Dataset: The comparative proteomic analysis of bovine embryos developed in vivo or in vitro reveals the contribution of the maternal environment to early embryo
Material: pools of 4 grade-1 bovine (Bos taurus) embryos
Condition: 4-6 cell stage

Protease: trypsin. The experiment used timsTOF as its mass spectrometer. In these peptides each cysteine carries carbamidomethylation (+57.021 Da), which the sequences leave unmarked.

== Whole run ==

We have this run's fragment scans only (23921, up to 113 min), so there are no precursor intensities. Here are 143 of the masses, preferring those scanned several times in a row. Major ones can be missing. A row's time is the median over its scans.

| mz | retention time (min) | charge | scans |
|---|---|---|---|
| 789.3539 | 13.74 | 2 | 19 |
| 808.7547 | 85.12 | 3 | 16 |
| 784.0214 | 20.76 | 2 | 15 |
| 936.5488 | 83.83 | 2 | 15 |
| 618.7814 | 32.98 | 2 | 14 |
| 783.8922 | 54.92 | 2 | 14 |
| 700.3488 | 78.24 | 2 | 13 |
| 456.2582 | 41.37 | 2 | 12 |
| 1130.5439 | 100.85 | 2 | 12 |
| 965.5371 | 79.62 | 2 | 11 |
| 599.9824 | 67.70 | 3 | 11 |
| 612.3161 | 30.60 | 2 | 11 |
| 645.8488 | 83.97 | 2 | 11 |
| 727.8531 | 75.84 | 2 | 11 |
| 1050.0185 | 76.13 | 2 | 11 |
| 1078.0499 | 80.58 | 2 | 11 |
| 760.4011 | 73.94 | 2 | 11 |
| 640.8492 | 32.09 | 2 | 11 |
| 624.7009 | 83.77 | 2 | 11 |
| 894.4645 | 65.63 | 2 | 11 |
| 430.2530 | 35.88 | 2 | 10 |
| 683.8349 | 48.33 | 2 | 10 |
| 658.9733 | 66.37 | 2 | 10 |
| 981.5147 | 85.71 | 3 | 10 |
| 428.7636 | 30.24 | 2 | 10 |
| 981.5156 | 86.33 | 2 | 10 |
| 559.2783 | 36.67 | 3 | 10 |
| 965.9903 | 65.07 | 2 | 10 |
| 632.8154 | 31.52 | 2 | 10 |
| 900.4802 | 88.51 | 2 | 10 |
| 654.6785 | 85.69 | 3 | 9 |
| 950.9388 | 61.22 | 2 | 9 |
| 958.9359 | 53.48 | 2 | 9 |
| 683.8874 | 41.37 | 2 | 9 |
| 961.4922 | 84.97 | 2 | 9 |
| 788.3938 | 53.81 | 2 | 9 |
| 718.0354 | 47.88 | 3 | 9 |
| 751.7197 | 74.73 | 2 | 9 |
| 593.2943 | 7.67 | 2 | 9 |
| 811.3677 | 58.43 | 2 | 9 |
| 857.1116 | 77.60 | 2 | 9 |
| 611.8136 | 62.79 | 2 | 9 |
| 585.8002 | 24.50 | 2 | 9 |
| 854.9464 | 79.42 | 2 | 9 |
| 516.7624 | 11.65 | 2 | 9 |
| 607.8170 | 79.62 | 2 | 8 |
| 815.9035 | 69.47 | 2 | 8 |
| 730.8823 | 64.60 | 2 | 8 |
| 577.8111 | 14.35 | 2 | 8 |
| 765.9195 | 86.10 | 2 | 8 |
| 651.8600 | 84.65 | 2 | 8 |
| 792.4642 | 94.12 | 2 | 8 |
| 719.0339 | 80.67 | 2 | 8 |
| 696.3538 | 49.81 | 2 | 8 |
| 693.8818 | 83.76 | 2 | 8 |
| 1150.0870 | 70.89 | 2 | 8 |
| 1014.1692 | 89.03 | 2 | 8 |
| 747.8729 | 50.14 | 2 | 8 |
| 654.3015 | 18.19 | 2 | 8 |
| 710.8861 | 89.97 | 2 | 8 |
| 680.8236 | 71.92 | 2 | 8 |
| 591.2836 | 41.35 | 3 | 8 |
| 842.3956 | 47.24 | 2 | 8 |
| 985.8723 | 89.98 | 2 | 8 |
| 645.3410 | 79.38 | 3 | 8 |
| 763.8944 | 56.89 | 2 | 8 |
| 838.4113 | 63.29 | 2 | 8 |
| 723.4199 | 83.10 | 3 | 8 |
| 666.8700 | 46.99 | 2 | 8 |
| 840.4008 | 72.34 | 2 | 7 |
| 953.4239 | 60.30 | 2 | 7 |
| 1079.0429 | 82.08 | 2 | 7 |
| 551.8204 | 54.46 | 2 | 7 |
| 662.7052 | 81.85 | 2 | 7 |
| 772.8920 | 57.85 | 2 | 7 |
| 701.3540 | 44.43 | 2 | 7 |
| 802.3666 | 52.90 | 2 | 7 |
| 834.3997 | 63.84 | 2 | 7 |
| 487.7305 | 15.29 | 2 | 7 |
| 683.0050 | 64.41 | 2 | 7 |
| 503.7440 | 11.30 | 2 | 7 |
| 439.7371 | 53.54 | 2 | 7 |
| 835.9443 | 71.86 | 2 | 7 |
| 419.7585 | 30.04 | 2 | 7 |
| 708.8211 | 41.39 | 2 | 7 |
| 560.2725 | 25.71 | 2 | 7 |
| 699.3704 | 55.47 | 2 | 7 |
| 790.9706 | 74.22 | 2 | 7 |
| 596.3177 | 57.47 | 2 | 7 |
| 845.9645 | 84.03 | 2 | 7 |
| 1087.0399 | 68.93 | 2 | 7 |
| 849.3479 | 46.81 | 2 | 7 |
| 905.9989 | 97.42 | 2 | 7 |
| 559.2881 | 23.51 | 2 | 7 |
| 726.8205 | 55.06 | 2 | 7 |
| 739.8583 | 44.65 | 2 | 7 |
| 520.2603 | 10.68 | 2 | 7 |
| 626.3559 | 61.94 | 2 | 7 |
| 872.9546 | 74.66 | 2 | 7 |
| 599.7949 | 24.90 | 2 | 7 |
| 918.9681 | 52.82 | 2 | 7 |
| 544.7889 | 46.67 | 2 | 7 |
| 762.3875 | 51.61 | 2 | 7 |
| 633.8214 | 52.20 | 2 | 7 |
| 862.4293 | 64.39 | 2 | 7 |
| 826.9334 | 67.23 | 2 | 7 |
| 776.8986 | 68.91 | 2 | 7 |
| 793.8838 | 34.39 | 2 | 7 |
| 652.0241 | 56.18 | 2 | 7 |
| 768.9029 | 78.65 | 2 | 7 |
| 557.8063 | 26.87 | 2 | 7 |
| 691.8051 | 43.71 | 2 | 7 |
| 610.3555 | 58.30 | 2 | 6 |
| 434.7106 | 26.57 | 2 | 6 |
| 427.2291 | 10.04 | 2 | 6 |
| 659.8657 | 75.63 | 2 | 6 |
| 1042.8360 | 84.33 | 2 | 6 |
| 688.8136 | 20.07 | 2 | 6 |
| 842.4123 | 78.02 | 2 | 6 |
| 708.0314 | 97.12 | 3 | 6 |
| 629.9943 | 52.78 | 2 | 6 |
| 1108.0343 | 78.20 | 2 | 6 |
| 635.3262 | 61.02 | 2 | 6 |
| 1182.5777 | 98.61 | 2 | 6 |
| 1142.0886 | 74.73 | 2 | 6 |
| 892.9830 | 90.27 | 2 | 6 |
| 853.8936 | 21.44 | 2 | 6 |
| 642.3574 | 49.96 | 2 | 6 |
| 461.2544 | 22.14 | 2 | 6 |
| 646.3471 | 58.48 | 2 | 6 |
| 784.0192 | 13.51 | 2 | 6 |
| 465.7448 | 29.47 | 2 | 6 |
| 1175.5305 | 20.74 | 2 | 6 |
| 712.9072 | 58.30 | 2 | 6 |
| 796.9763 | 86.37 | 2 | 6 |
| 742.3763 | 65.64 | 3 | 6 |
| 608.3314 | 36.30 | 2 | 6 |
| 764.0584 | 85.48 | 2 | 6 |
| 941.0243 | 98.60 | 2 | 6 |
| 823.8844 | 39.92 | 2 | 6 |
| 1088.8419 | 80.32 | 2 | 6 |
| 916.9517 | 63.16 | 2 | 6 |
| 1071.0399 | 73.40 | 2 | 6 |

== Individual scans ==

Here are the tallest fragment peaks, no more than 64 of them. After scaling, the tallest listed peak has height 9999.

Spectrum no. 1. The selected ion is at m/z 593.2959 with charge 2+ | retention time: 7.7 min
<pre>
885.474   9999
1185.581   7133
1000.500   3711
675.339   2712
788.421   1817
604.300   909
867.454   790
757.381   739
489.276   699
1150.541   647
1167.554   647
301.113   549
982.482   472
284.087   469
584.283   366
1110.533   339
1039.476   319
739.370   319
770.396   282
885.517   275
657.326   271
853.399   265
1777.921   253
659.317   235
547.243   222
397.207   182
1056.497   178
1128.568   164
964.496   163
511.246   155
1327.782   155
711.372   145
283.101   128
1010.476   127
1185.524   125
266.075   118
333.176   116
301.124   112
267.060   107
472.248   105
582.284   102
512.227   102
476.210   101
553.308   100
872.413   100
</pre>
Possible sequences:
  GQDPLADRGEK [firm]
From: Major vault protein (MVP, Q3SYU9)
Annotated peaks:
b3-H2O 283.101
b3-NH3 284.087
b3 301.113
y3 333.176
int DPLA 397.207
y4-NH3 472.248
y4 489.276
b5 511.246
int PLADR 553.308
b6 582.284
p-H2O++ 584.283
y5 604.300
y6-H2O 657.326
y6 675.339
y7 788.421
y8 885.474
y9-H2O 982.482
y9 1000.500
b10 1039.476
y10 1128.568
p 1185.581

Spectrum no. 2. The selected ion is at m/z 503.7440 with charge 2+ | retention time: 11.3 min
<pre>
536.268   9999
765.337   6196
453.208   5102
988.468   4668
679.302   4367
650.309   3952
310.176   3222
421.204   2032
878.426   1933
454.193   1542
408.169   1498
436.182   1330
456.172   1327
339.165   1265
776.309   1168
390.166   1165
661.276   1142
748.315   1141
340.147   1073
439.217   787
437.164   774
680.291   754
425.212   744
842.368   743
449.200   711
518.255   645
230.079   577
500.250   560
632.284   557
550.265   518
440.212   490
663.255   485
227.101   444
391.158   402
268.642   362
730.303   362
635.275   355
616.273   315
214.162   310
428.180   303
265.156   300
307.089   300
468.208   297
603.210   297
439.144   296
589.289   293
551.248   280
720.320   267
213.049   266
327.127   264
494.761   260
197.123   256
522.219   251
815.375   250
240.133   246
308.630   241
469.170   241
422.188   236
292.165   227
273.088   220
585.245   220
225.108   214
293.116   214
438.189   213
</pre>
Possible sequences:
  QIDNPEYK [firm]
From: Calreticulin (CALR, P52193)
Annotated peaks:
int PE 227.101
int DN 230.079
y4++ 268.642
y2-H2O 292.165
y2 310.176
int DNP 327.127
b3-H2O 339.165
b3-NH3 340.147
int PEY 390.166
y3-H2O 421.204
y3-NH3 422.188
y3 439.217
int IDNP 440.212
b4-H2O 453.208
b4-NH3 454.193
int DNPE 456.172
y4-H2O 518.255
y4 536.268
b5-H2O 550.265
b5-NH3 551.248
y5 650.309
b6-H2O 679.302
b6-NH3 680.291
y6-NH3 748.315
y6 765.337
b7-H2O 842.368
y7 878.426

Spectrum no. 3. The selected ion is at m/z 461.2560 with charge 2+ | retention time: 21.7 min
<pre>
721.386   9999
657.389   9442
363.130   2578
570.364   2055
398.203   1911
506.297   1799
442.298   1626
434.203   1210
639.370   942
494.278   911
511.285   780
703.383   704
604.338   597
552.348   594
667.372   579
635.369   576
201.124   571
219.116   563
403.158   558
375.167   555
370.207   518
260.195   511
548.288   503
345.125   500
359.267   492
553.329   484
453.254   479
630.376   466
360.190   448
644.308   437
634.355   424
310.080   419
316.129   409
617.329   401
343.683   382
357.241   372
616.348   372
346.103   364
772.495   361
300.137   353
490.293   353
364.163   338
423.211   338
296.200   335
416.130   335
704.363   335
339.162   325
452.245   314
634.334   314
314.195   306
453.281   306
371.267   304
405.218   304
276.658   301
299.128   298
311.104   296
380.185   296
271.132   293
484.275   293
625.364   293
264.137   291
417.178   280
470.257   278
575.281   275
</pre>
Possible sequences:
  SLSQM[+15.9949]VLK [firm]
From: Protein-arginine deiminase (PADI6, A0AAA9TGP5)
Annotated peaks:
b2 201.124
y2 260.195
y3 359.267
int M[+15.9949]VL 360.190
int SQM[+15.9949] 363.130
int QM[+15.9949]V 375.167
b4-H2O 398.203
y4-CH4SO 442.298
p-H2O++ 452.245
y4 506.297
y5-NH3 617.329
y5 634.355
b6-H2O 644.308
y6-CH4SO 657.389
y6-H2O 703.383
y6-NH3 704.363
y6 721.386

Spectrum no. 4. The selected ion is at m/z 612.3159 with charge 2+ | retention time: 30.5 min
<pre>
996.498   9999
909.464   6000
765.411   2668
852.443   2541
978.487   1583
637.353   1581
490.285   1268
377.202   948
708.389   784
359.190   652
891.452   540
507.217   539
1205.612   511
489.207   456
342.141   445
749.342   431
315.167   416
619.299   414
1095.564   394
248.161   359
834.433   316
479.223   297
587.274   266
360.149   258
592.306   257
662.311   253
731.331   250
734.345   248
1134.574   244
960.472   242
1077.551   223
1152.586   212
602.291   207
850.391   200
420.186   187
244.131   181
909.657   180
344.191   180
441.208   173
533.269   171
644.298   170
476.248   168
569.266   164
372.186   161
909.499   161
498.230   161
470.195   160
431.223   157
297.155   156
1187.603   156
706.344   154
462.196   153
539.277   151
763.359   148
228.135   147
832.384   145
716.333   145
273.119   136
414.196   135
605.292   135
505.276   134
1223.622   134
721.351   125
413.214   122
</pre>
Possible sequences:
  AGVSGSGAFIETK [firm]
From: Zona pellucida sperm-binding protein 4 (ZP4, Q9BH11)
Annotated peaks:
b3 228.135
y2 248.161
int GSGA 273.119
b4-H2O 297.155
b4 315.167
a5 344.191
y3-H2O 359.190
b5 372.186
y3 377.202
b6-H2O 441.208
y4 490.285
b7-H2O 498.230
y11-H2O++ 539.277
b8-H2O 569.266
b8 587.274
y5 637.353
y6 708.389
b9-H2O 716.333
b9 734.345
y7 765.411
y8-H2O 834.433
y8 852.443
y9-H2O 891.452
y9 909.464
y10-H2O 978.487
y10 996.498
y11-H2O 1077.551
y11 1095.564
y12-H2O 1134.574
y12 1152.586
p 1223.622

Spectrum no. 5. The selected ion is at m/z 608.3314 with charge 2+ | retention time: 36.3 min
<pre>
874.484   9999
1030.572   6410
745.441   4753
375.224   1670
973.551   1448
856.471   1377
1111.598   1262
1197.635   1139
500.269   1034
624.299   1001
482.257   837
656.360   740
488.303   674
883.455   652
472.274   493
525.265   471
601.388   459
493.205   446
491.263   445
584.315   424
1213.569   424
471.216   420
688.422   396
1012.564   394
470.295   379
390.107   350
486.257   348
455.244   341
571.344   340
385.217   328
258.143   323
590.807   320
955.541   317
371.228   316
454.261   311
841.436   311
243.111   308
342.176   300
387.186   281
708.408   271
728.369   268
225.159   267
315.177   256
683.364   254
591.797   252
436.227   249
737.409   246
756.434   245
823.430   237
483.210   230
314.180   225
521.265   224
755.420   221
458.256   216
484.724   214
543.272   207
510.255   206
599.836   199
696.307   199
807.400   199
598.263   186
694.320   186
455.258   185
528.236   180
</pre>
Possible sequences:
  NAGVEGSLIVEK [firm]
From: 60 kDa heat shock protein, mitochondrial (HSPD1, P31081)
Annotated peaks:
b3 243.111
y2-H2O 258.143
a4 314.180
b4 342.176
int GSLI 371.228
y3 375.224
int EGSL 387.186
y4-H2O 470.295
b5 471.216
y4 488.303
b6 528.236
y5 601.388
y6 688.422
y7 745.441
b9-H2O 823.430
b9 841.436
y8-H2O 856.471
y8 874.484
y9-H2O 955.541
y9 973.551
y10-H2O 1012.564
y10 1030.572

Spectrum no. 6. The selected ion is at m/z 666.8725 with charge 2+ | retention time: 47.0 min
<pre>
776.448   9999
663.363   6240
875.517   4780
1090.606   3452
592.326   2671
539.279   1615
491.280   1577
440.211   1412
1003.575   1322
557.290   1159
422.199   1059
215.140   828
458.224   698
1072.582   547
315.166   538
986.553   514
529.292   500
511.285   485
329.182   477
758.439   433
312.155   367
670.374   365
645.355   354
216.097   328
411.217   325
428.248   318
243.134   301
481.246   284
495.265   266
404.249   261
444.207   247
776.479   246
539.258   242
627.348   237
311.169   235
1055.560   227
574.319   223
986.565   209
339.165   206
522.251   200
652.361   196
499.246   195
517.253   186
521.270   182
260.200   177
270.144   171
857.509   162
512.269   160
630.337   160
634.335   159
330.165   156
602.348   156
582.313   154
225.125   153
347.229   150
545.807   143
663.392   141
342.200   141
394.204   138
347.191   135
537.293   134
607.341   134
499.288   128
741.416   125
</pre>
Possible sequences:
  EISQVLATSGSLK [firm]
From: NACHT, LRR and PYD domains-containing protein 5 (NLRP5, Q647I9)
Annotated peaks:
a2 215.140
int SQ 216.097
b2-H2O 225.125
b2 243.134
int ISQ-H2O 311.169
b3-H2O 312.155
int SQV 315.166
int ISQ 329.182
b3 330.165
y3 347.229
y4 404.249
int ISQV 428.248
b4-H2O 440.211
b4 458.224
y5 491.280
a5 529.292
y11-NH3++ 537.293
b5-H2O 539.279
y11++ 545.807
b5 557.290
y6-H2O 574.319
y6 592.326
y12++ 602.348
y7-H2O 645.355
b6-H2O 652.361
y7 663.363
b6 670.374
b7 741.416
y8-H2O 758.439
y8 776.448
y9-H2O 857.509
y9 875.517
y10-NH3 986.553
y10 1003.575
y11 1090.606

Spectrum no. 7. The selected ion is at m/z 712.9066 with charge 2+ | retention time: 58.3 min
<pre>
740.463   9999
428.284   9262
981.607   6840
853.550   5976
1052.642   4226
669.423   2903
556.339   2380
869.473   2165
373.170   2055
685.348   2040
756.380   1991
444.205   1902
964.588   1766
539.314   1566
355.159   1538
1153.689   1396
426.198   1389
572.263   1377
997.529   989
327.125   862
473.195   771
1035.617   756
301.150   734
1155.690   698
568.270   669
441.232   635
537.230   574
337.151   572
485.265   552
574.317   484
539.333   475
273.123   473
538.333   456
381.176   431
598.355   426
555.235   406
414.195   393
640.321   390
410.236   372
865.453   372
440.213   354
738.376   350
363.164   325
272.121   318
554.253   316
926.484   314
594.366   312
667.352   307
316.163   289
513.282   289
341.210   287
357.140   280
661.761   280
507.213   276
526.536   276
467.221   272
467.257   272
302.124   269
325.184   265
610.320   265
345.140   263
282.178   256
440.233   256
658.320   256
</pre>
Possible sequences:
  GDVTAQIALQPALK [firm]
From: Superoxide dismutase [Mn], mitochondrial (SOD2, P41976)
Annotated peaks:
b3 272.121
int PAL 282.178
int TAQ 301.150
b4-H2O 355.159
b4 373.170
int ALQP 410.236
b5-H2O 426.198
y4 428.284
b5 444.205
y5-NH3 539.314
b6-H2O 554.253
b6-NH3 555.235
y5 556.339
b6 572.263
y6 669.423
b7 685.348
b8-H2O 738.376
y7 740.463
b8 756.380
y8 853.550
b9 869.473
y9-NH3 964.588
y9 981.607
b10 997.529
y10-NH3 1035.617
y10 1052.642
y11 1153.689

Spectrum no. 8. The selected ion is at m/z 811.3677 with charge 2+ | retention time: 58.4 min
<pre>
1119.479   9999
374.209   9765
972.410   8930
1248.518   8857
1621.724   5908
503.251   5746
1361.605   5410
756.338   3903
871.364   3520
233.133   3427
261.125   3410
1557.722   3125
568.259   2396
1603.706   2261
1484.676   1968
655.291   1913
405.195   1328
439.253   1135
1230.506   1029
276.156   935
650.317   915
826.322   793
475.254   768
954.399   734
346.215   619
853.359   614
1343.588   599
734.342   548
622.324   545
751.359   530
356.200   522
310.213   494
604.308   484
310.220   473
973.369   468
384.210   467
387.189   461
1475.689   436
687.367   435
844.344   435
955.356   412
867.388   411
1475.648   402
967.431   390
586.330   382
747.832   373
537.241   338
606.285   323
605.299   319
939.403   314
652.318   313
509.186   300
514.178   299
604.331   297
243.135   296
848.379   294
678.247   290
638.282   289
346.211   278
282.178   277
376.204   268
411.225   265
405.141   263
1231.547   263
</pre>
Possible sequences:
  M[+15.9949]LLEFTDTSYEEK [firm]
From: Glutathione S-transferase (GSTM3, Q2KIV8)
Annotated peaks:
a2 233.133
int LE 243.135
b2 261.125
y2 276.156
b3-CH4SO 310.213
a3 346.215
b3-H2O 356.200
b3 374.209
y3-H2O 387.189
y3 405.195
b4-CH4SO 439.253
a4 475.254
b4 503.251
int SYEE 509.186
y4 568.259
a5 622.324
b5 650.317
y5 655.291
b6-CH4SO 687.367
b6 751.359
y6 756.338
b7-H2O 848.379
y7-H2O 853.359
y7 871.364
y8-H2O 954.399
b8 967.431
y8 972.410
y9 1119.479
y10-H2O 1230.506
y10 1248.518
y11-H2O 1343.588
y11 1361.605
p 1621.724

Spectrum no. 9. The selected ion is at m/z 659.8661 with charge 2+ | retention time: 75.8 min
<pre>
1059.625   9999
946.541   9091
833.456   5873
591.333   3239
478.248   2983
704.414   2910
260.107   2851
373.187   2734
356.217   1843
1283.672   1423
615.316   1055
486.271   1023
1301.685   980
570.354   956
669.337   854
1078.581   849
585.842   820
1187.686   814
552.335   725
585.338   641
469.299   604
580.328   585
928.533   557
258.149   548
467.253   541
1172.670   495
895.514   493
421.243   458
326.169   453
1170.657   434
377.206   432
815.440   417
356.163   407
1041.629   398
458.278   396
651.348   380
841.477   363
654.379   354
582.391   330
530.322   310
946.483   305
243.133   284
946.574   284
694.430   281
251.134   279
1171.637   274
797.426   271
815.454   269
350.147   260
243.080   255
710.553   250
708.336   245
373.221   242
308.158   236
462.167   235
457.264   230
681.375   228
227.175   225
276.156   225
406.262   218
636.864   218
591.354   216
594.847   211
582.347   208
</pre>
Possible sequences:
  MQLLEIITTEK [firm]
From: enoyl-CoA hydratase (HADHA, A0A3Q1NDR1)
Annotated peaks:
int LL 227.175
b2-NH3 243.080
int LE 243.133
y2-H2O 258.149
b2 260.107
y2 276.156
b3-NH3 356.163
int LLE 356.217
b3 373.187
y3 377.206
int EIIT 457.264
a4 458.278
int LLEI 469.299
y4 478.248
b4 486.271
y9++ 530.322
y10-H2O++ 585.338
y10-NH3++ 585.842
y5 591.333
b5 615.316
p-NH3++ 651.348
y6 704.414
y7-H2O 815.454
y7 833.456
b7 841.477
y8-H2O 928.533
y8 946.541
y9-H2O 1041.629
y9 1059.625
y10-NH3 1170.657
y10 1187.686

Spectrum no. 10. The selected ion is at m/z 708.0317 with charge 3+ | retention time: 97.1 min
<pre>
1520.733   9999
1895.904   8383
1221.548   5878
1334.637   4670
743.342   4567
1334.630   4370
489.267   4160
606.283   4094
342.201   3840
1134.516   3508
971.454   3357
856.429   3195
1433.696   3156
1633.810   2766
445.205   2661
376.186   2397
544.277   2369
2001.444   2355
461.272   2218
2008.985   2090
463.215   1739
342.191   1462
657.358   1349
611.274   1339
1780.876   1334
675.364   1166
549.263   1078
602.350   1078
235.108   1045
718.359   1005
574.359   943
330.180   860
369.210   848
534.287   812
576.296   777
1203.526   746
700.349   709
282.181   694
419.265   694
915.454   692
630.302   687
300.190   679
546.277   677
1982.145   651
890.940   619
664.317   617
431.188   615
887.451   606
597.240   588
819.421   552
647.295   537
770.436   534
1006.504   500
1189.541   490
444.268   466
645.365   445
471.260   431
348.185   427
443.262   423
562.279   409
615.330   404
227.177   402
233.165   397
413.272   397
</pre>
Possible sequences:
  LLDFISVLSYDLHGSWEK [firm]
From: Oviduct-specific glycoprotein (OVGP1, Q28042)
Annotated peaks:
b2 227.177
int ISV-H2O 282.181
int ISV 300.190
b3 342.201
int LDF 376.186
int ISVL 413.272
y3-NH3 445.205
a4 461.272
int DFIS 463.215
b4-H2O 471.260
b4 489.267
y4 549.263
a5 574.359
b5 602.350
y5 606.283
y10++ 611.274
y6 743.342
b7-H2O 770.436
y7 856.429
y15++ 890.940
y8 971.454
y9 1134.516
y10-H2O 1203.526
y10 1221.548
y11 1334.637
y12 1433.696
y13 1520.733
y14 1633.810
y15 1780.876
y16 1895.904
y17 2008.985

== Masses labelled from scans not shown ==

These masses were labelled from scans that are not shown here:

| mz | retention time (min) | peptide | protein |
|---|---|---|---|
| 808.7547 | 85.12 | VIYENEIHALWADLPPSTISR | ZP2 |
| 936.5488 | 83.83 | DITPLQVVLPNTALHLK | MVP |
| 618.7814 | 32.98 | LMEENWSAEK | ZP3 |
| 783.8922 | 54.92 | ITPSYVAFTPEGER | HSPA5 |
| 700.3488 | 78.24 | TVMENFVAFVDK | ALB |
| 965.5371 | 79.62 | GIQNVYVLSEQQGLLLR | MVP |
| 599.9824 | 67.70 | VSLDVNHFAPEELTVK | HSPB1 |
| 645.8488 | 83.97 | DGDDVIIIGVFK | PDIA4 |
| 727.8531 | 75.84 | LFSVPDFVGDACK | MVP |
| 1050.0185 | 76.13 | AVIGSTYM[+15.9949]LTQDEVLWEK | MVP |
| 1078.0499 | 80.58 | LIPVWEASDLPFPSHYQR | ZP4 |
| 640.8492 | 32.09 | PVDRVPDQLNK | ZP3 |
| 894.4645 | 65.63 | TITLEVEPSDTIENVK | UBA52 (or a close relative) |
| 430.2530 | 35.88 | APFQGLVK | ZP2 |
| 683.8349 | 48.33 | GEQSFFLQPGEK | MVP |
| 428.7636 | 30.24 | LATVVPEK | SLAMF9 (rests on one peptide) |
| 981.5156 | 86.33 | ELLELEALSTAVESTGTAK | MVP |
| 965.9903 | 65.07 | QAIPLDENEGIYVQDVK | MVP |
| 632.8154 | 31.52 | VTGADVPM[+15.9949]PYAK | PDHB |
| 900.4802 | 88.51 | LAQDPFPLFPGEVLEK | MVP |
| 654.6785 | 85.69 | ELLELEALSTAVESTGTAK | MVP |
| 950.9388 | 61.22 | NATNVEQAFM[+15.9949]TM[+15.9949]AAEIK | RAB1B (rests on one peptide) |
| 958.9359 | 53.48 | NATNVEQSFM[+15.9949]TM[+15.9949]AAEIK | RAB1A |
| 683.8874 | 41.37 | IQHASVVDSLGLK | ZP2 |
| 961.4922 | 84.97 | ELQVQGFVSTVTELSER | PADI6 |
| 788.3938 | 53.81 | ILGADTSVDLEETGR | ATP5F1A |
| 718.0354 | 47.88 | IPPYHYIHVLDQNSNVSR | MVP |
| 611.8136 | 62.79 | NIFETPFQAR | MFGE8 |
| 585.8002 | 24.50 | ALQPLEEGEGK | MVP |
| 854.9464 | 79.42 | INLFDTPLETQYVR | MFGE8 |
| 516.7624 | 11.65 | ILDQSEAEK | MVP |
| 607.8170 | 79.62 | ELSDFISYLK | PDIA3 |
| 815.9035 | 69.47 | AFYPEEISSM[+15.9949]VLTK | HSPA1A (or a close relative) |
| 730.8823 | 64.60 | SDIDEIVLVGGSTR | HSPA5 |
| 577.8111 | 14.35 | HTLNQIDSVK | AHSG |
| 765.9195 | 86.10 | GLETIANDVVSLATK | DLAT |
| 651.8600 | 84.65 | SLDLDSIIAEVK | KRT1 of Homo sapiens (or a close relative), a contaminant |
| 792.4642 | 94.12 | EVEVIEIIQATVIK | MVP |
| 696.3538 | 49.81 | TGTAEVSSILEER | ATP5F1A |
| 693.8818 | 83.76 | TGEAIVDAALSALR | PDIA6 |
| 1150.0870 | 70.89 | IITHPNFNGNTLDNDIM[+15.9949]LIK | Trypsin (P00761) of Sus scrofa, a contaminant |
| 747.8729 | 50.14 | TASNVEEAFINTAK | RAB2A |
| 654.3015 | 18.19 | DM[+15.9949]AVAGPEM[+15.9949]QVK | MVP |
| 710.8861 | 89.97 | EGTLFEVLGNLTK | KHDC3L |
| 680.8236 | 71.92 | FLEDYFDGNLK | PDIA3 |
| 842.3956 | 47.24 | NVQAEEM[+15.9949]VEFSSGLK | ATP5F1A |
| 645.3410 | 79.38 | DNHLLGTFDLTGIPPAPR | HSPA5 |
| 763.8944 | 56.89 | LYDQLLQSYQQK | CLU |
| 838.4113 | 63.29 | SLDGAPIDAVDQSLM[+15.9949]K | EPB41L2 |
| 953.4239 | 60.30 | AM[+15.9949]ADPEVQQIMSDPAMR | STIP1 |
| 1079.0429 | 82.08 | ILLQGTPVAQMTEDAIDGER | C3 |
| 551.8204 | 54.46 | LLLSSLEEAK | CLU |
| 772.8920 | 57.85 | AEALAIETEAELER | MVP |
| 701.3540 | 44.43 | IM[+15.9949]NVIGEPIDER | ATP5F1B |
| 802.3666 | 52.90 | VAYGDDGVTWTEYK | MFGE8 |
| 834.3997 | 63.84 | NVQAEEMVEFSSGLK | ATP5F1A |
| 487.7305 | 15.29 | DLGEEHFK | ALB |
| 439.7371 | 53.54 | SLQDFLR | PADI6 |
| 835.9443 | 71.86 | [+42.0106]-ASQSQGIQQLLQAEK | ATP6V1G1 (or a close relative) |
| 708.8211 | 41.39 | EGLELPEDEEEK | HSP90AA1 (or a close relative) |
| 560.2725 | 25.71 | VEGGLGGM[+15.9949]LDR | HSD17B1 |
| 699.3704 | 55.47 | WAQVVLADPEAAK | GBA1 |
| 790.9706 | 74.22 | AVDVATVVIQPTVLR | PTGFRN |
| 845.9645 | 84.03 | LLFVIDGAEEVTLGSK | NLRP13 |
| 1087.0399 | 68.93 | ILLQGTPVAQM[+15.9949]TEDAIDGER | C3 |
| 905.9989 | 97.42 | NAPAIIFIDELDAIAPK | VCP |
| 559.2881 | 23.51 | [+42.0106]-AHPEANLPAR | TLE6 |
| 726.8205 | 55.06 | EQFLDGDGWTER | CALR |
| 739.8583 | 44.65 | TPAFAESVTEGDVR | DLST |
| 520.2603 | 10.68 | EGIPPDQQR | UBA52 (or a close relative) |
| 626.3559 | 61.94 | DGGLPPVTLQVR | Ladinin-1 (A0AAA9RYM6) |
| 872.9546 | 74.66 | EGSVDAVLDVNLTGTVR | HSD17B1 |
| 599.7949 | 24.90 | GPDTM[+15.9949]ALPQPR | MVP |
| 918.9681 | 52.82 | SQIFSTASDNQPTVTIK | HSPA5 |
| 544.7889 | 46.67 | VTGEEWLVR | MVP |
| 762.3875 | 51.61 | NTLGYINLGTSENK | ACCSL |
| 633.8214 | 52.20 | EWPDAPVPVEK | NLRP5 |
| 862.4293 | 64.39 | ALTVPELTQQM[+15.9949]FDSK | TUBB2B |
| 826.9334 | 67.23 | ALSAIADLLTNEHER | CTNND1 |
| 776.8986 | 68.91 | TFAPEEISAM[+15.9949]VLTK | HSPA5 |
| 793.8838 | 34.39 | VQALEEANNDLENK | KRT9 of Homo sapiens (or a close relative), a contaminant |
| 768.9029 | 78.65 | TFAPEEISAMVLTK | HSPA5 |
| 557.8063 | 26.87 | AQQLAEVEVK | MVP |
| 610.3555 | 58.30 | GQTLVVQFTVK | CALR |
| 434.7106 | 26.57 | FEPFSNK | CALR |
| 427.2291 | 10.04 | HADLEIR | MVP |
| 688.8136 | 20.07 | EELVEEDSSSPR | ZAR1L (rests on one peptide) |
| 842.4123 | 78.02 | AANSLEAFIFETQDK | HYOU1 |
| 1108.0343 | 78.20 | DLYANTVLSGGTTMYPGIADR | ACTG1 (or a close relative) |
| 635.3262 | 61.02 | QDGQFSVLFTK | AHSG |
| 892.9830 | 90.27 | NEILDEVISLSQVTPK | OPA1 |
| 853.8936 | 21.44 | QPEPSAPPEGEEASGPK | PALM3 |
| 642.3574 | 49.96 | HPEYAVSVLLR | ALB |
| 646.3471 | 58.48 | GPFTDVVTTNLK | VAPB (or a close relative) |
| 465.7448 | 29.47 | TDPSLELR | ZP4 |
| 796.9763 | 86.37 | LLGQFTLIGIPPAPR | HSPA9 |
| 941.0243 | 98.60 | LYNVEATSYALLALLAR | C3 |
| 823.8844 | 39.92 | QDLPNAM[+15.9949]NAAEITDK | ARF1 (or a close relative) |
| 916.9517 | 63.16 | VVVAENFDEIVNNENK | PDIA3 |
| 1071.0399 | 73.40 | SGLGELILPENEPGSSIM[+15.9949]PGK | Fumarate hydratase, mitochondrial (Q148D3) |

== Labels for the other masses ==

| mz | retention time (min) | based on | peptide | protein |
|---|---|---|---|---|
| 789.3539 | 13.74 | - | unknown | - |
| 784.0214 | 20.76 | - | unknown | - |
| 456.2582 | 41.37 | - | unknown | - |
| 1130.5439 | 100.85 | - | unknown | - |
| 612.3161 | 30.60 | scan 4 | AGVSGSGAFIETK | ZP4 |
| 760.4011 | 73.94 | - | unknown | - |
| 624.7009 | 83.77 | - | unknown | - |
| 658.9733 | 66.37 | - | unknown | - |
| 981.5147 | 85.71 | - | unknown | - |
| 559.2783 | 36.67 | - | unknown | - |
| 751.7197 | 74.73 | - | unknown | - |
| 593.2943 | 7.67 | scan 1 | GQDPLADRGEK | MVP |
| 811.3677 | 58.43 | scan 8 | M[+15.9949]LLEFTDTSYEEK | GSTM3 |
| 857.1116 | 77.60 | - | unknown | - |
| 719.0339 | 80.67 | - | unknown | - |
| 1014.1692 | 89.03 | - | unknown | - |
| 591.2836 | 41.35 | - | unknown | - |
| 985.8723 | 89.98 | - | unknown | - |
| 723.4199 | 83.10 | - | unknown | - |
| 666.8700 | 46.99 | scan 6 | EISQVLATSGSLK | NLRP5 |
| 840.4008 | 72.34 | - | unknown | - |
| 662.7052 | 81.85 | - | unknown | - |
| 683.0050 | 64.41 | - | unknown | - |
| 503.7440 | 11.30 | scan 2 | QIDNPEYK | CALR |
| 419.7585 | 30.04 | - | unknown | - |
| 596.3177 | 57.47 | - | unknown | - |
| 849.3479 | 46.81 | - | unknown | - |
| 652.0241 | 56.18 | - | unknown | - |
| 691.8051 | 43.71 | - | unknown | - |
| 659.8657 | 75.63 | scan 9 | MQLLEIITTEK | HADHA |
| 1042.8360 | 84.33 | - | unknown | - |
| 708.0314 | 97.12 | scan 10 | LLDFISVLSYDLHGSWEK | OVGP1 |
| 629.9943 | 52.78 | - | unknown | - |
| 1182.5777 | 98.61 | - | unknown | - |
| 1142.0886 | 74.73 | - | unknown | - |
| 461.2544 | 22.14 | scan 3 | SLSQM[+15.9949]VLK | PADI6 |
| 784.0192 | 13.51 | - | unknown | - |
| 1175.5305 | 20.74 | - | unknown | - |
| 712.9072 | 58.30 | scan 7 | GDVTAQIALQPALK | SOD2 |
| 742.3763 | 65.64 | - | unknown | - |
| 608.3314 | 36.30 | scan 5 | NAGVEGSLIVEK | HSPD1 |
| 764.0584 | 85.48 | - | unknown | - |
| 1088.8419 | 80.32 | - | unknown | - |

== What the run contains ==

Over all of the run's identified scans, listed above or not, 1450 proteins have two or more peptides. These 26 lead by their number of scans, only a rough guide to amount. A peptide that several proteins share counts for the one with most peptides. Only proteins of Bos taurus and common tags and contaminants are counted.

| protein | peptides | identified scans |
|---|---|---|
| Major vault protein (MVP, Q3SYU9) | 66 | 501 |
| Albumin (ALB, P02769) | 39 | 359 |
| Zona pellucida sperm-binding protein 4 (ZP4, Q9BH11) | 17 | 188 |
| Endoplasmic reticulum chaperone BiP (HSPA5, Q0VCX2) | 40 | 176 |
| Cytoplasmic dynein 1 heavy chain 1 (DYNC1H1, E1BDX8) | 90 | 153 |
| Dynamin-like GTPase OPA1, mitochondrial (OPA1, A0A3Q1LJL3) | 43 | 149 |
| Trypsin (P00761, Sus scrofa), a common contaminant | 15 | 133 |
| Protease 1 (P15636, Achromobacter lyticus), a common contaminant | 17 | 120 |
| Keratin, type II cytoskeletal 1 (KRT1, P04264, Homo sapiens), a common contaminant | 29 | 119 |
| Myosin-10 (MYH10, Q27991) | 59 | 117 |
| NACHT, LRR and PYD domains-containing protein 5 (NLRP5, Q647I9) | 43 | 108 |
| Zona pellucida sperm-binding protein 2 (ZP2, Q9BH10) | 25 | 108 |
| Zona pellucida sperm-binding protein 3 (ZP3, P48830) | 16 | 106 |
| Endoplasmin (HSP90B1, Q95M18) | 35 | 100 |
| Hypoxia up-regulated protein 1 (HYOU1, A0A3Q1MJM1) | 35 | 100 |
| Heat shock protein HSP 90-alpha (HSP90AA1, Q76LV2) | 29 | 98 |
| Protein disulfide-isomerase A3 (PDIA3, P38657) | 25 | 95 |
| enoyl-CoA hydratase (HADHA, A0A3Q1NDR1) | 20 | 95 |
| Protein disulfide-isomerase A4 (PDIA4, Q29RV1) | 32 | 91 |
| Complement C3 (C3, Q2UVX4) | 26 | 91 |
| Heat shock cognate 71 kDa protein (HSPA8, P19120) | 23 | 87 |
| 60 kDa heat shock protein, mitochondrial (HSPD1, P31081) | 28 | 86 |
| Lactadherin (MFGE8, Q95114) | 20 | 83 |
| Stress-70 protein, mitochondrial (HSPA9, Q3ZCH0) | 28 | 82 |
| Protein-arginine deiminase (PADI6, A0AAA9TGP5) | 19 | 81 |
| Transitional endoplasmic reticulum ATPase (VCP, Q3ZBT1) | 34 | 80 |

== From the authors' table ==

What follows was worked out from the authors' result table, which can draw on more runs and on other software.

**Proteome of 4–6 cell bovine (Bos taurus) embryos [1-411 of 1645]**

Pools of four top-grade cattle embryos at the 4–6 cell stage were analysed whole, with the zona pellucida still in place. The study compared embryos that developed inside donor cows with embryos made by in vitro maturation, fertilization and culture, but these pools are not labelled with their origin. At this stage the embryo's own genome is not yet fully active, so most of its proteins were stockpiled by the oocyte.

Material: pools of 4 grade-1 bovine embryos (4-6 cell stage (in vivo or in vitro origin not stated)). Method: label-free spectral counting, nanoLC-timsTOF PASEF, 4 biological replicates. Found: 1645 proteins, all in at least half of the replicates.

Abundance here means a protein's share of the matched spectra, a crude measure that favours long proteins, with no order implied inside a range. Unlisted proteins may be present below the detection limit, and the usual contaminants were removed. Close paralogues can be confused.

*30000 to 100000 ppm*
gene	protein
MVP	Major vault protein

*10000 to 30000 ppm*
symbol	description
DYNC1H1	Dynein cytoplasmic 1 heavy chain 1
HSPA5	Endoplasmic reticulum chaperone BiP
OPA1	Dynamin-like 120 kDa protein, form S1
ZP4	Zona pellucida sperm-binding protein 4

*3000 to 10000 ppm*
symbol	description
ACCSL	Aminotran_1_2 domain-containing protein
ACO2	Aconitate hydratase, mitochondrial
ACTB	Actin, cytoplasmic 1
AKR1B1	Aldo-keto reductase family 1 member B1
ATP5F1A	ATP synthase subunit alpha
ATP5F1B	ATP synthase F(1) complex catalytic subunit beta, mitochondrial
C3	Complement C3
CKAP5	Cytoskeleton associated protein 5
CLTC	Clathrin heavy chain 1
CLU	Clusterin
DLST	Dihydrolipoyllysine-residue succinyltransferase component of 2-oxoglutarate dehydrogenase complex, mitochondrial
EPB41L2	Erythrocyte membrane protein band 4.1 like 2
ESYT1	Extended synaptotagmin 1
EZR	Ezrin
FH	Fumarate hydratase, mitochondrial
GSTM3	Glutathione S-transferase
HADHA	Enoyl-CoA hydratase
HSP90AA1	Heat shock protein HSP 90-alpha
HSP90B1	Endoplasmin
HSPA1B	Heat shock 70 kDa protein 1B
HSPA8	Heat shock cognate 71 kDa protein
HSPA9	Stress-70 protein, mitochondrial
HSPD1	60 kDa chaperonin
HYOU1	Hypoxia up-regulated 1
IGF2BP3	Insulin like growth factor 2 mRNA binding protein 3
IMMT	MICOS complex subunit MIC60
LIG1	DNA ligase
LOC100301263	NACHT domain-containing protein
MDH2	Malate dehydrogenase, mitochondrial
MFGE8	Lactadherin
MTHFD1	C-1-tetrahydrofolate synthase, cytoplasmic
MYH10	Myosin-10
NLRP13	NLR family pyrin domain containing 13
NLRP5	NACHT, LRR and PYD domains-containing protein 5
NLRP8	NLR family pyrin domain containing 8
OGDH	2-oxoglutarate dehydrogenase complex component E1
P4HB	Protein disulfide-isomerase
PADI6	Protein-arginine deiminase
PDIA3	Protein disulfide-isomerase A3
PDIA4	Protein disulfide-isomerase A4
SLC25A24	Mitochondrial adenyl nucleotide antiporter SLC25A24
SPTAN1	Spectrin alpha, non-erythrocytic 1
TLE6	TLE family member 6, subcortical maternal complex member
VCP	Transitional endoplasmic reticulum ATPase
ZP2	Zona pellucida sperm-binding protein 2
ZP3	Zona pellucida sperm-binding protein 3

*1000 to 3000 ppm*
gene	protein name
ABCB1	Uncharacterized protein
ACAA1	Acetyl-CoA acyltransferase 1
ACAA2	3-ketoacyl-CoA thiolase, mitochondrial
ACAT1	Acetyl-CoA acetyltransferase, mitochondrial
ACTN4	Alpha-actinin-4
AFG3L2	Mitochondrial inner membrane m-AAA protease component AFG3L2
AIFM1	Apoptosis inducing factor mitochondria associated 1
AK2	Adenylate kinase 2, mitochondrial
AK3	GTP:AMP phosphotransferase AK3, mitochondrial
AKR1A1	Aldo-keto reductase family 1 member A1
ALDH2	Aldehyde dehydrogenase, mitochondrial
ALDH7A1	Alpha-aminoadipic semialdehyde dehydrogenase
ANXA11	Annexin A11
ANXA5	Annexin
ANXA6	Annexin A6
AP2A2	AP-2 complex subunit alpha-2
APMAP	Adipocyte plasma membrane-associated protein
ASTL	Metalloendopeptidase
ATP1A1	Sodium/potassium-transporting ATPase subunit alpha-1
BASP1	Brain acid soluble protein 1
BCAP31	B-cell receptor-associated protein
C1QBP	Complement component 1 Q subcomponent-binding protein, mitochondrial
CALR	Calreticulin
CALU	Calumenin
CAND1	Cullin-associated NEDD8-dissociated protein 1
CANX	Calnexin
CAPZA1	F-actin-capping protein subunit alpha-1
CARS2	Cysteine--tRNA ligase, mitochondrial
CCT2	T-complex protein 1 subunit beta
CCT3	T-complex protein 1 subunit gamma
CCT8	T-complex protein 1 subunit theta
CDK5	Cyclin-dependent kinase 5
CISD1	CDGSH iron-sulfur domain-containing protein 1
CKMT1	Creatine kinase U-type, mitochondrial
CLGN	Calmegin
COPA	Coatomer subunit alpha
COPG1	Coatomer subunit gamma-1
CTNNA1	Catenin alpha-1
CTNND1	Catenin delta 1
CUL3	Cullin 3
DCTN1	Dynactin subunit 1
DCTN2	Dynactin subunit 2
DDX3X	RNA helicase
DDX6	RNA helicase
DLAT	Dihydrolipoyllysine-residue acetyltransferase component of pyruvate dehydrogenase complex
DLD	Dihydrolipoyl dehydrogenase, mitochondrial
DNAJC13	DnaJ heat shock protein family (Hsp40) member C13
DYNC1LI1	Dynein light intermediate chain
DYNLL1	Dynein light chain 1, cytoplasmic
ECHS1	Enoyl-CoA hydratase, mitochondrial
EEA1	Early endosome antigen 1
EEF1A1	Elongation factor 1-alpha 1
EEF1D	Elongation factor 1-delta
EEF1G	Elongation factor 1-gamma
EIF4G1	Eukaryotic translation initiation factor 4 gamma 1
ENSEMBL:ENSBTAP00000024462	(Bos taurus) 47 kDa protein
EPRS1	Glutamyl-tRNA synthetase
ERP29	Endoplasmic reticulum resident protein 29
ETFA	Electron transfer flavoprotein subunit alpha
ETFB	Electron transfer flavoprotein subunit beta
ETFDH	Electron transfer flavoprotein-ubiquinone oxidoreductase, mitochondrial
FMNL2	Formin-like protein 2
GANAB	Glucosidase II alpha subunit
GAPDH	Glyceraldehyde-3-phosphate dehydrogenase
GCAT	2-amino-3-ketobutyrate coenzyme A ligase, mitochondrial
GOT2	Aspartate aminotransferase, mitochondrial
HADHB	Trifunctional enzyme subunit beta, mitochondrial
HIBADH	3-hydroxyisobutyrate dehydrogenase, mitochondrial
HMOX2	Heme oxygenase (biliverdin-producing)
HSD17B1	Estradiol 17-beta-dehydrogenase
HSP90AB1	Heat shock protein HSP 90-beta
HSPA2	Heat shock 70kDa protein 1A
HSPA4	Heat shock 70 kDa protein 4
HSPA4L	Heat shock protein family A (Hsp70) member 4 like
HSPB1	Heat shock protein beta-1
HSPH1	Heat shock protein 105 kDa
IARS2	Isoleucyl-tRNA synthetase
IDH3A	Isocitrate dehydrogenase
INPP1	Inositol polyphosphate 1-phosphatase
IQGAP1	IQ motif containing GTPase activating protein 1
IQGAP2	IQ motif containing GTPase activating protein 2
ITGA6	Integrin subunit alpha 6
ITGB1	Integrin beta-1
ITGB4	Integrin beta
KHDC3L	KH domain containing 3 like, subcortical maternal complex member
KIF23	Kinesin family member 23
KPNA7	Importin subunit alpha-8
KPNB1	Karyopherin subunit beta 1
KTN1	Kinectin 1
LDHA	L-lactate dehydrogenase A chain
LOC515570	SpaA domain-containing protein
LONP1	Lon protease homolog, mitochondrial
MAP1B	Microtubule associated protein 1B
MAP4	Microtubule-associated protein 4
MSN	Moesin
MYH9	Myosin heavy chain 9
MYL12B/MYL9	Myosin regulatory light chain 12B
MYO1B	MYO1B protein
MYO5B	Myosin VB
NADK2	NAD kinase 2, mitochondrial
NASP	Nuclear autoantigenic sperm protein
NLRP14	NLR family pyrin domain containing 14
NLRP9	NACHT, LRR and PYD domains-containing protein 9
NPM2	Nucleophosmin/nucleoplasmin 2
NSF	Vesicle-fusing ATPase
OGDHL	Oxoglutarate dehydrogenase L
OOEP	Oocyte-expressed protein homolog
P4HA1	Prolyl 4-hydroxylase subunit alpha-1
PALM3	Paralemmin 3
PARK7	Parkinson disease protein 7 homolog
PDHB	Pyruvate dehydrogenase E1 component subunit beta, mitochondrial
PDIA6	Protein disulfide isomerase family A member 6
PEBP1	Phosphatidylethanolamine-binding protein 1
PHB1	Prohibitin 1
PHB2	Prohibitin-2
PIWIL3	PIWIL3
PKM	Pyruvate kinase
PLIN2	Perilipin-2
POR	NADPH--cytochrome P450 reductase
PRDX1	Peroxiredoxin-1
PRDX2	Peroxiredoxin-2
PRDX3	Thioredoxin-dependent peroxide reductase, mitochondrial
PRDX4	Peroxiredoxin-4
PRDX5	Peroxiredoxin-5, mitochondrial
PTGFRN	Prostaglandin F2 receptor inhibitor
RAB11B	Ras-related protein Rab-11B
RAB1A	RAB1A, member RAS oncogene family
RAB1B	Ras-related protein Rab-1B
RAB2A	RAB2A, member RAS oncogene family
RAB5B	RAB5B, member RAS oncogene family
RAB7A	Ras-related protein Rab-7a
RMDN3	Regulator of microtubule dynamics protein 3
RPN1	Dolichyl-diphosphooligosaccharide--protein glycosyltransferase subunit 1
SAMM50	Sorting and assembly machinery component 50 homolog
SCARB2	Scavenger receptor class B member 2
SEC22B	SEC22 homolog B, vesicle trafficking protein
SERPINA3-2/SERPINA3-1	Serpin A3-2
SERPINA3-7	Serpin A3-7
SERPINE2	Serine protease inhibitor clade E member 2
SHOC2	Leucine-rich repeat protein SHOC-2
SLC25A15	Solute carrier family 25 (Mitochondrial carrier
SLC25A6	ADP/ATP translocase 3
SLC3A2	SLC3A2 protein
SPTBN1	Spectrin beta chain
STIP1	Stress-induced-phosphoprotein 1
STOML2	Stomatin (EPB72)-like 2
STUB1	STIP1 homology and U-box containing protein 1
SUGT1	Protein SGT1 homolog
TACC3	TACC3 protein
TCP1	CCT-alpha
TIMM44	Mitochondrial import inner membrane translocase subunit TIM44
TLL2	Metalloendopeptidase
TLN2	Talin 2
TMED2	GOLD domain-containing protein
TMEM43	Transmembrane protein 43
TOMM70	Translocase of outer mitochondrial membrane 70
TPD52L2	TPD52 like 2
TRAP1	Heat shock protein 75 kDa, mitochondrial
TUBA1C	Tubulin alpha-1C chain
TUBB4B	Tubulin beta-4B chain
TUBB5	Tubulin beta-5 chain
TUFM	Elongation factor Tu, mitochondrial
UBB/UBC/RPS27A/…	Polyubiquitin-B
UCHL1	Ubiquitin carboxyl-terminal hydrolase isozyme L1
UGGT2	UDP-glucose glycoprotein glucosyltransferase 2
UHRF1	E3 ubiquitin-protein ligase UHRF1
UHRF2	RING-type E3 ubiquitin transferase
UQCRC1	Cytochrome b-c1 complex subunit 1, mitochondrial
UQCRC2	Cytochrome b-c1 complex subunit 2, mitochondrial
VAPB	Vesicle-associated membrane protein-associated protein B
VDAC1	Non-selective voltage-gated ion channel VDAC1
VDAC3	Non-selective voltage-gated ion channel VDAC3
YBX2	Y-box binding protein 2
YWHAE	14-3-3 protein epsilon
YWHAZ	14-3-3 protein zeta/delta

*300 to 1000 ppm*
gene	name
A0A3Q1LR94	Nucleoplasmin domain-containing protein
ABHD10	Palmitoyl-protein thioesterase ABHD10, mitochondrial
ABHD11	sn-1-specific diacylglycerol lipase ABHD11
ACAD9	Acyl-CoA dehydrogenase family member 9
ACADSB	Short/branched chain specific acyl-CoA dehydrogenase, mitochondrial
ACADVL	Very long-chain specific acyl-CoA dehydrogenase, mitochondrial
ACOT9	Acyl-coenzyme A thioesterase 9, mitochondrial
ACSL3	Acyl-CoA synthetase long chain family member 3
ACSL5	Acyl-CoA synthetase long-chain family member 5
ACTG1	Actin, cytoplasmic 2
AHCY	Adenosylhomocysteinase
AK4	Adenylate kinase 4, mitochondrial
AKAP1	A-kinase anchoring protein 1
ALDH1A1	Aldehyde dehydrogenase 1A1
ALDH6A1	Methylmalonate-semialdehyde/malonate-semialdehyde dehydrogenase [acylating], mitochondrial
ALDOC	Fructose-bisphosphate aldolase
AP2B1	AP-2 complex subunit beta
APEH	Acylamino-acid-releasing enzyme
ARCN1	Coatomer subunit delta
ARMC10	Armadillo repeat containing 10
ATP2C1	Calcium-transporting ATPase type 2C member 1
ATP5F1C	ATP synthase F(1) complex subunit gamma, mitochondrial
ATP5PD	ATP synthase peripheral stalk subunit d, mitochondrial
ATP5PO	ATP synthase peripheral stalk subunit OSCP, mitochondrial
ATP6V0A1	V-type proton ATPase 116 kDa subunit a 1
AURKA	Aurora kinase A
BPGM	Bisphosphoglycerate mutase
CALM	Calmodulin
CCNI2	Cyclin I family member 2
CCT4	T-complex protein 1 subunit delta
CCT5	Chaperonin containing TCP1 subunit 5
CCT6A	T-complex protein 1 subunit zeta
CCT7	T-complex protein 1 subunit eta
CHCHD3	MICOS complex subunit MIC19
CLIC4	Chloride intracellular channel protein 4
CNP	2',3'-cyclic-nucleotide 3'-phosphodiesterase
COCH	Cochlin
COPB1	Coatomer subunit beta
CP	Ceruloplasmin
CPT2	Carnitine O-palmitoyltransferase 2, mitochondrial
CRAT	Carnitine O-acetyltransferase
CROT	Peroxisomal carnitine O-octanoyltransferase
CS	Citrate synthase, mitochondrial
CTNNB1	Catenin beta-1
CYB5A	Cytochrome b5
CYB5R3	NADH-cytochrome b5 reductase 3
DHODH	Dihydroorotate dehydrogenase (quinone), mitochondrial
DNAJA1	DnaJ homolog subfamily A member 1
DNAJA3	Uncharacterized protein
DSTN	Destrin
DYNC1I2	Cytoplasmic dynein 1 intermediate chain 2
E1BCL3	Nucleophosmin
EEF1B	Elongation factor 1-beta
EIF5B	Eukaryotic translation initiation factor 5B
ENO1	Alpha-enolase
EPS15L1	Epidermal growth factor receptor pathway substrate 15 like 1
ERLIN2	Erlin-2
ERP44	Endoplasmic reticulum resident protein 44
ESD	S-formylglutathione hydrolase
FABP3	Fatty acid-binding protein, heart
FDPS	Farnesyl pyrophosphate synthase
FMR1	Synaptic functional regulator FMR1
FSD1	Fibronectin type III and SPRY domain-containing protein 1
G3MXK7	Ferritin
G3N0Q3	CULLIN_2 domain-containing protein
GHDC	GH3 domain containing
GOLGA3	Golgin A3
GOLGB1	Golgin B1
GPI	Glucose-6-phosphate isomerase
GRPEL1	GrpE protein homolog 1, mitochondrial
GSR	Glutathione reductase
H2BC5	Histone H2B
HADH	Hydroxyacyl-CoA dehydrogenase
HINT2	Adenosine 5'-monophosphoramidase HINT2
HSD17B10	3-hydroxyacyl-CoA dehydrogenase type-2
HSPE1	10 kDa heat shock protein, mitochondrial
IARS1	Isoleucyl-tRNA synthetase
ITGAV	Integrin alpha-V
ITPR1	Inositol 1,4,5-trisphosphate receptor type 1
KIF5B	Kinesin-like protein
LAMP1	Lysosome-associated membrane glycoprotein 1
LAMP2	Lysosomal associated membrane protein 2
LAMTOR5	Ragulator complex protein LAMTOR5
LGALS1	Galectin-1
LMAN2	LMAN2 protein
LOC112445649	Histone H4
LSM14B	Uncharacterized protein
ME1	Malic enzyme
ME2	Malic enzyme
MESD	LRP chaperone MESD
MICOS13	MICOS complex subunit MIC13
MLEC	MLEC protein
MTMR3	Phosphatidylinositol-3-phosphate phosphatase
MYL6	Myosin light polypeptide 6
MYO1C	Unconventional myosin-Ic
MYO6	Unconventional myosin-VI
NAP1L4	Nucleosome assembly protein 1-like 4
NAPA	Alpha-soluble NSF attachment protein
NCL	Nucleolin
NCLN	Nicalin
NDC1	Nucleoporin NDC1
NDUFAB1	Acyl carrier protein, mitochondrial
NDUFAF4	NADH dehydrogenase [ubiquinone] 1 alpha subcomplex assembly factor 4
NDUFS1	NADH-ubiquinone oxidoreductase 75 kDa subunit, mitochondrial
NIPSNAP2	Glioblastoma amplified sequence
NLRP2	Uncharacterized protein
NME2	Nucleoside diphosphate kinase B
NNT	NAD(P) transhydrogenase, mitochondrial
NT5E	5'-nucleotidase
NUCB2	Nucleobindin 2
ORM1	Alpha-1-acid glycoprotein
OVGP1	Oviduct-specific glycoprotein
p97bcnt2	Bucentaur-2
PACSIN2	Protein kinase C and casein kinase substrate in neurons 2
PARP1	Poly [ADP-ribose] polymerase
PDCD6IP	Programmed cell death 6 interacting protein
PDHA1	Pyruvate dehydrogenase E1 component subunit alpha, somatic form, mitochondrial
PDHX	Pyruvate dehydrogenase protein X component
PDIA5	Protein disulfide-isomerase A5
PDK3	Protein-serine/threonine kinase
PFN1	Profilin-1
PGK1	Phosphoglycerate kinase 1
PLAA	PLAA protein
PPIA	Peptidyl-prolyl cis-trans isomerase A
PPIB	Peptidyl-prolyl cis-trans isomerase B
PRDX6	Peroxiredoxin-6
PRKCSH	Glucosidase 2 subunit beta
PRXL2A	Peroxiredoxin-like 2A
PSMC2	26S proteasome regulatory subunit 7
PSMC3	Proteasome 26S subunit, ATPase 3
PSMC5	26S proteasome regulatory subunit 8
PSMC6	26S proteasome regulatory subunit 10B
PSMD11	26S proteasome non-ATPase regulatory subunit 11
PSMD2	26S proteasome non-ATPase regulatory subunit 2
Q1RMN8	Ig-like domain-containing protein
RAB21	Ras-related protein Rab-21
RAB3D	Ras-related protein Rab-3
RAB6A	Uncharacterized protein
RAB6B	Ras-related protein Rab-6B
RAB9A	RAB9A, member RAS oncogene family
RALB	Small monomeric GTPase
RAP1B	Ras-related protein Rap-1b
RARS1	Arginine--tRNA ligase, cytoplasmic
RCN2	Reticulocalbin 2
RPL17	Large ribosomal subunit protein uL22
RPLP0	60S acidic ribosomal protein P0
RPLP2	Large ribosomal subunit protein P2
RPN2	Dolichyl-diphosphooligosaccharide--protein glycosyltransferase subunit 2
RTCB	RNA-splicing ligase RtcB homolog
RUVBL2	RuvB-like 2
SACM1L	Phosphatidylinositol-3-phosphatase SAC1
SCFD1	Sec1 family domain containing 1
SELENBP1	Methanethiol oxidase
SHMT2	Serine hydroxymethyltransferase, mitochondrial
SIL1	Nucleotide exchange factor SIL1
SKP1	S-phase kinase-associated protein 1
SLC25A13	Solute carrier family 25 member 13
SMC3	Structural maintenance of chromosomes protein 3
SOD1	Superoxide dismutase [Cu-Zn]
SOD2	Superoxide dismutase [Mn], mitochondrial
SQOR	Pyr_redox_2 domain-containing protein
SSBP1	Single-stranded DNA-binding protein, mitochondrial
STX12	STX12 protein
SUCLG2	Succinate--CoA ligase [GDP-forming] subunit beta, mitochondrial
SVIL	Supervillin
TAX1BP1	Tax1-binding protein 1 homolog
TDRKH	Tudor and KH domain containing
THOP1	Thimet oligopeptidase
TIMM13	Mitochondrial import inner membrane translocase subunit
TMED10	Transmembrane emp24 domain-containing protein 10
TMX1	Thioredoxin-related transmembrane protein 1
TMX2	Thioredoxin-related transmembrane protein 2
TRIM28	Tripartite motif containing 28
TSFM	Elongation factor Ts, mitochondrial
UBA1	Ubiquitin-like modifier-activating enzyme 1
UGP2	UTP--glucose-1-phosphate uridylyltransferase
USO1	General vesicular transport factor p115
USP9X	Ubiquitinyl hydrolase 1
VAMP3	Vesicle-associated membrane protein 3
VAPA	Vesicle-associated membrane protein-associated protein A
VAT1	Vesicle amine transport 1
VDAC2	Non-selective voltage-gated ion channel VDAC2
VPS35	Vacuolar protein sorting-associated protein 35
WTAP	Female-lethal(2)D homolog
YWHAB	14-3-3 protein beta/alpha

Members of the subcortical maternal complex (NLRP5, TLE6, PADI6), oocyte-made proteins needed for early cleavage, rank high, as do other oocyte NLRP proteins (NLRP8, NLRP13). The zona pellucida glycoproteins ZP2, ZP3 and ZP4 are prominent because the embryos were analysed inside their zona. Complement C3, clusterin and lactadherin may partly come from reproductive-tract fluid rather than from the embryo itself.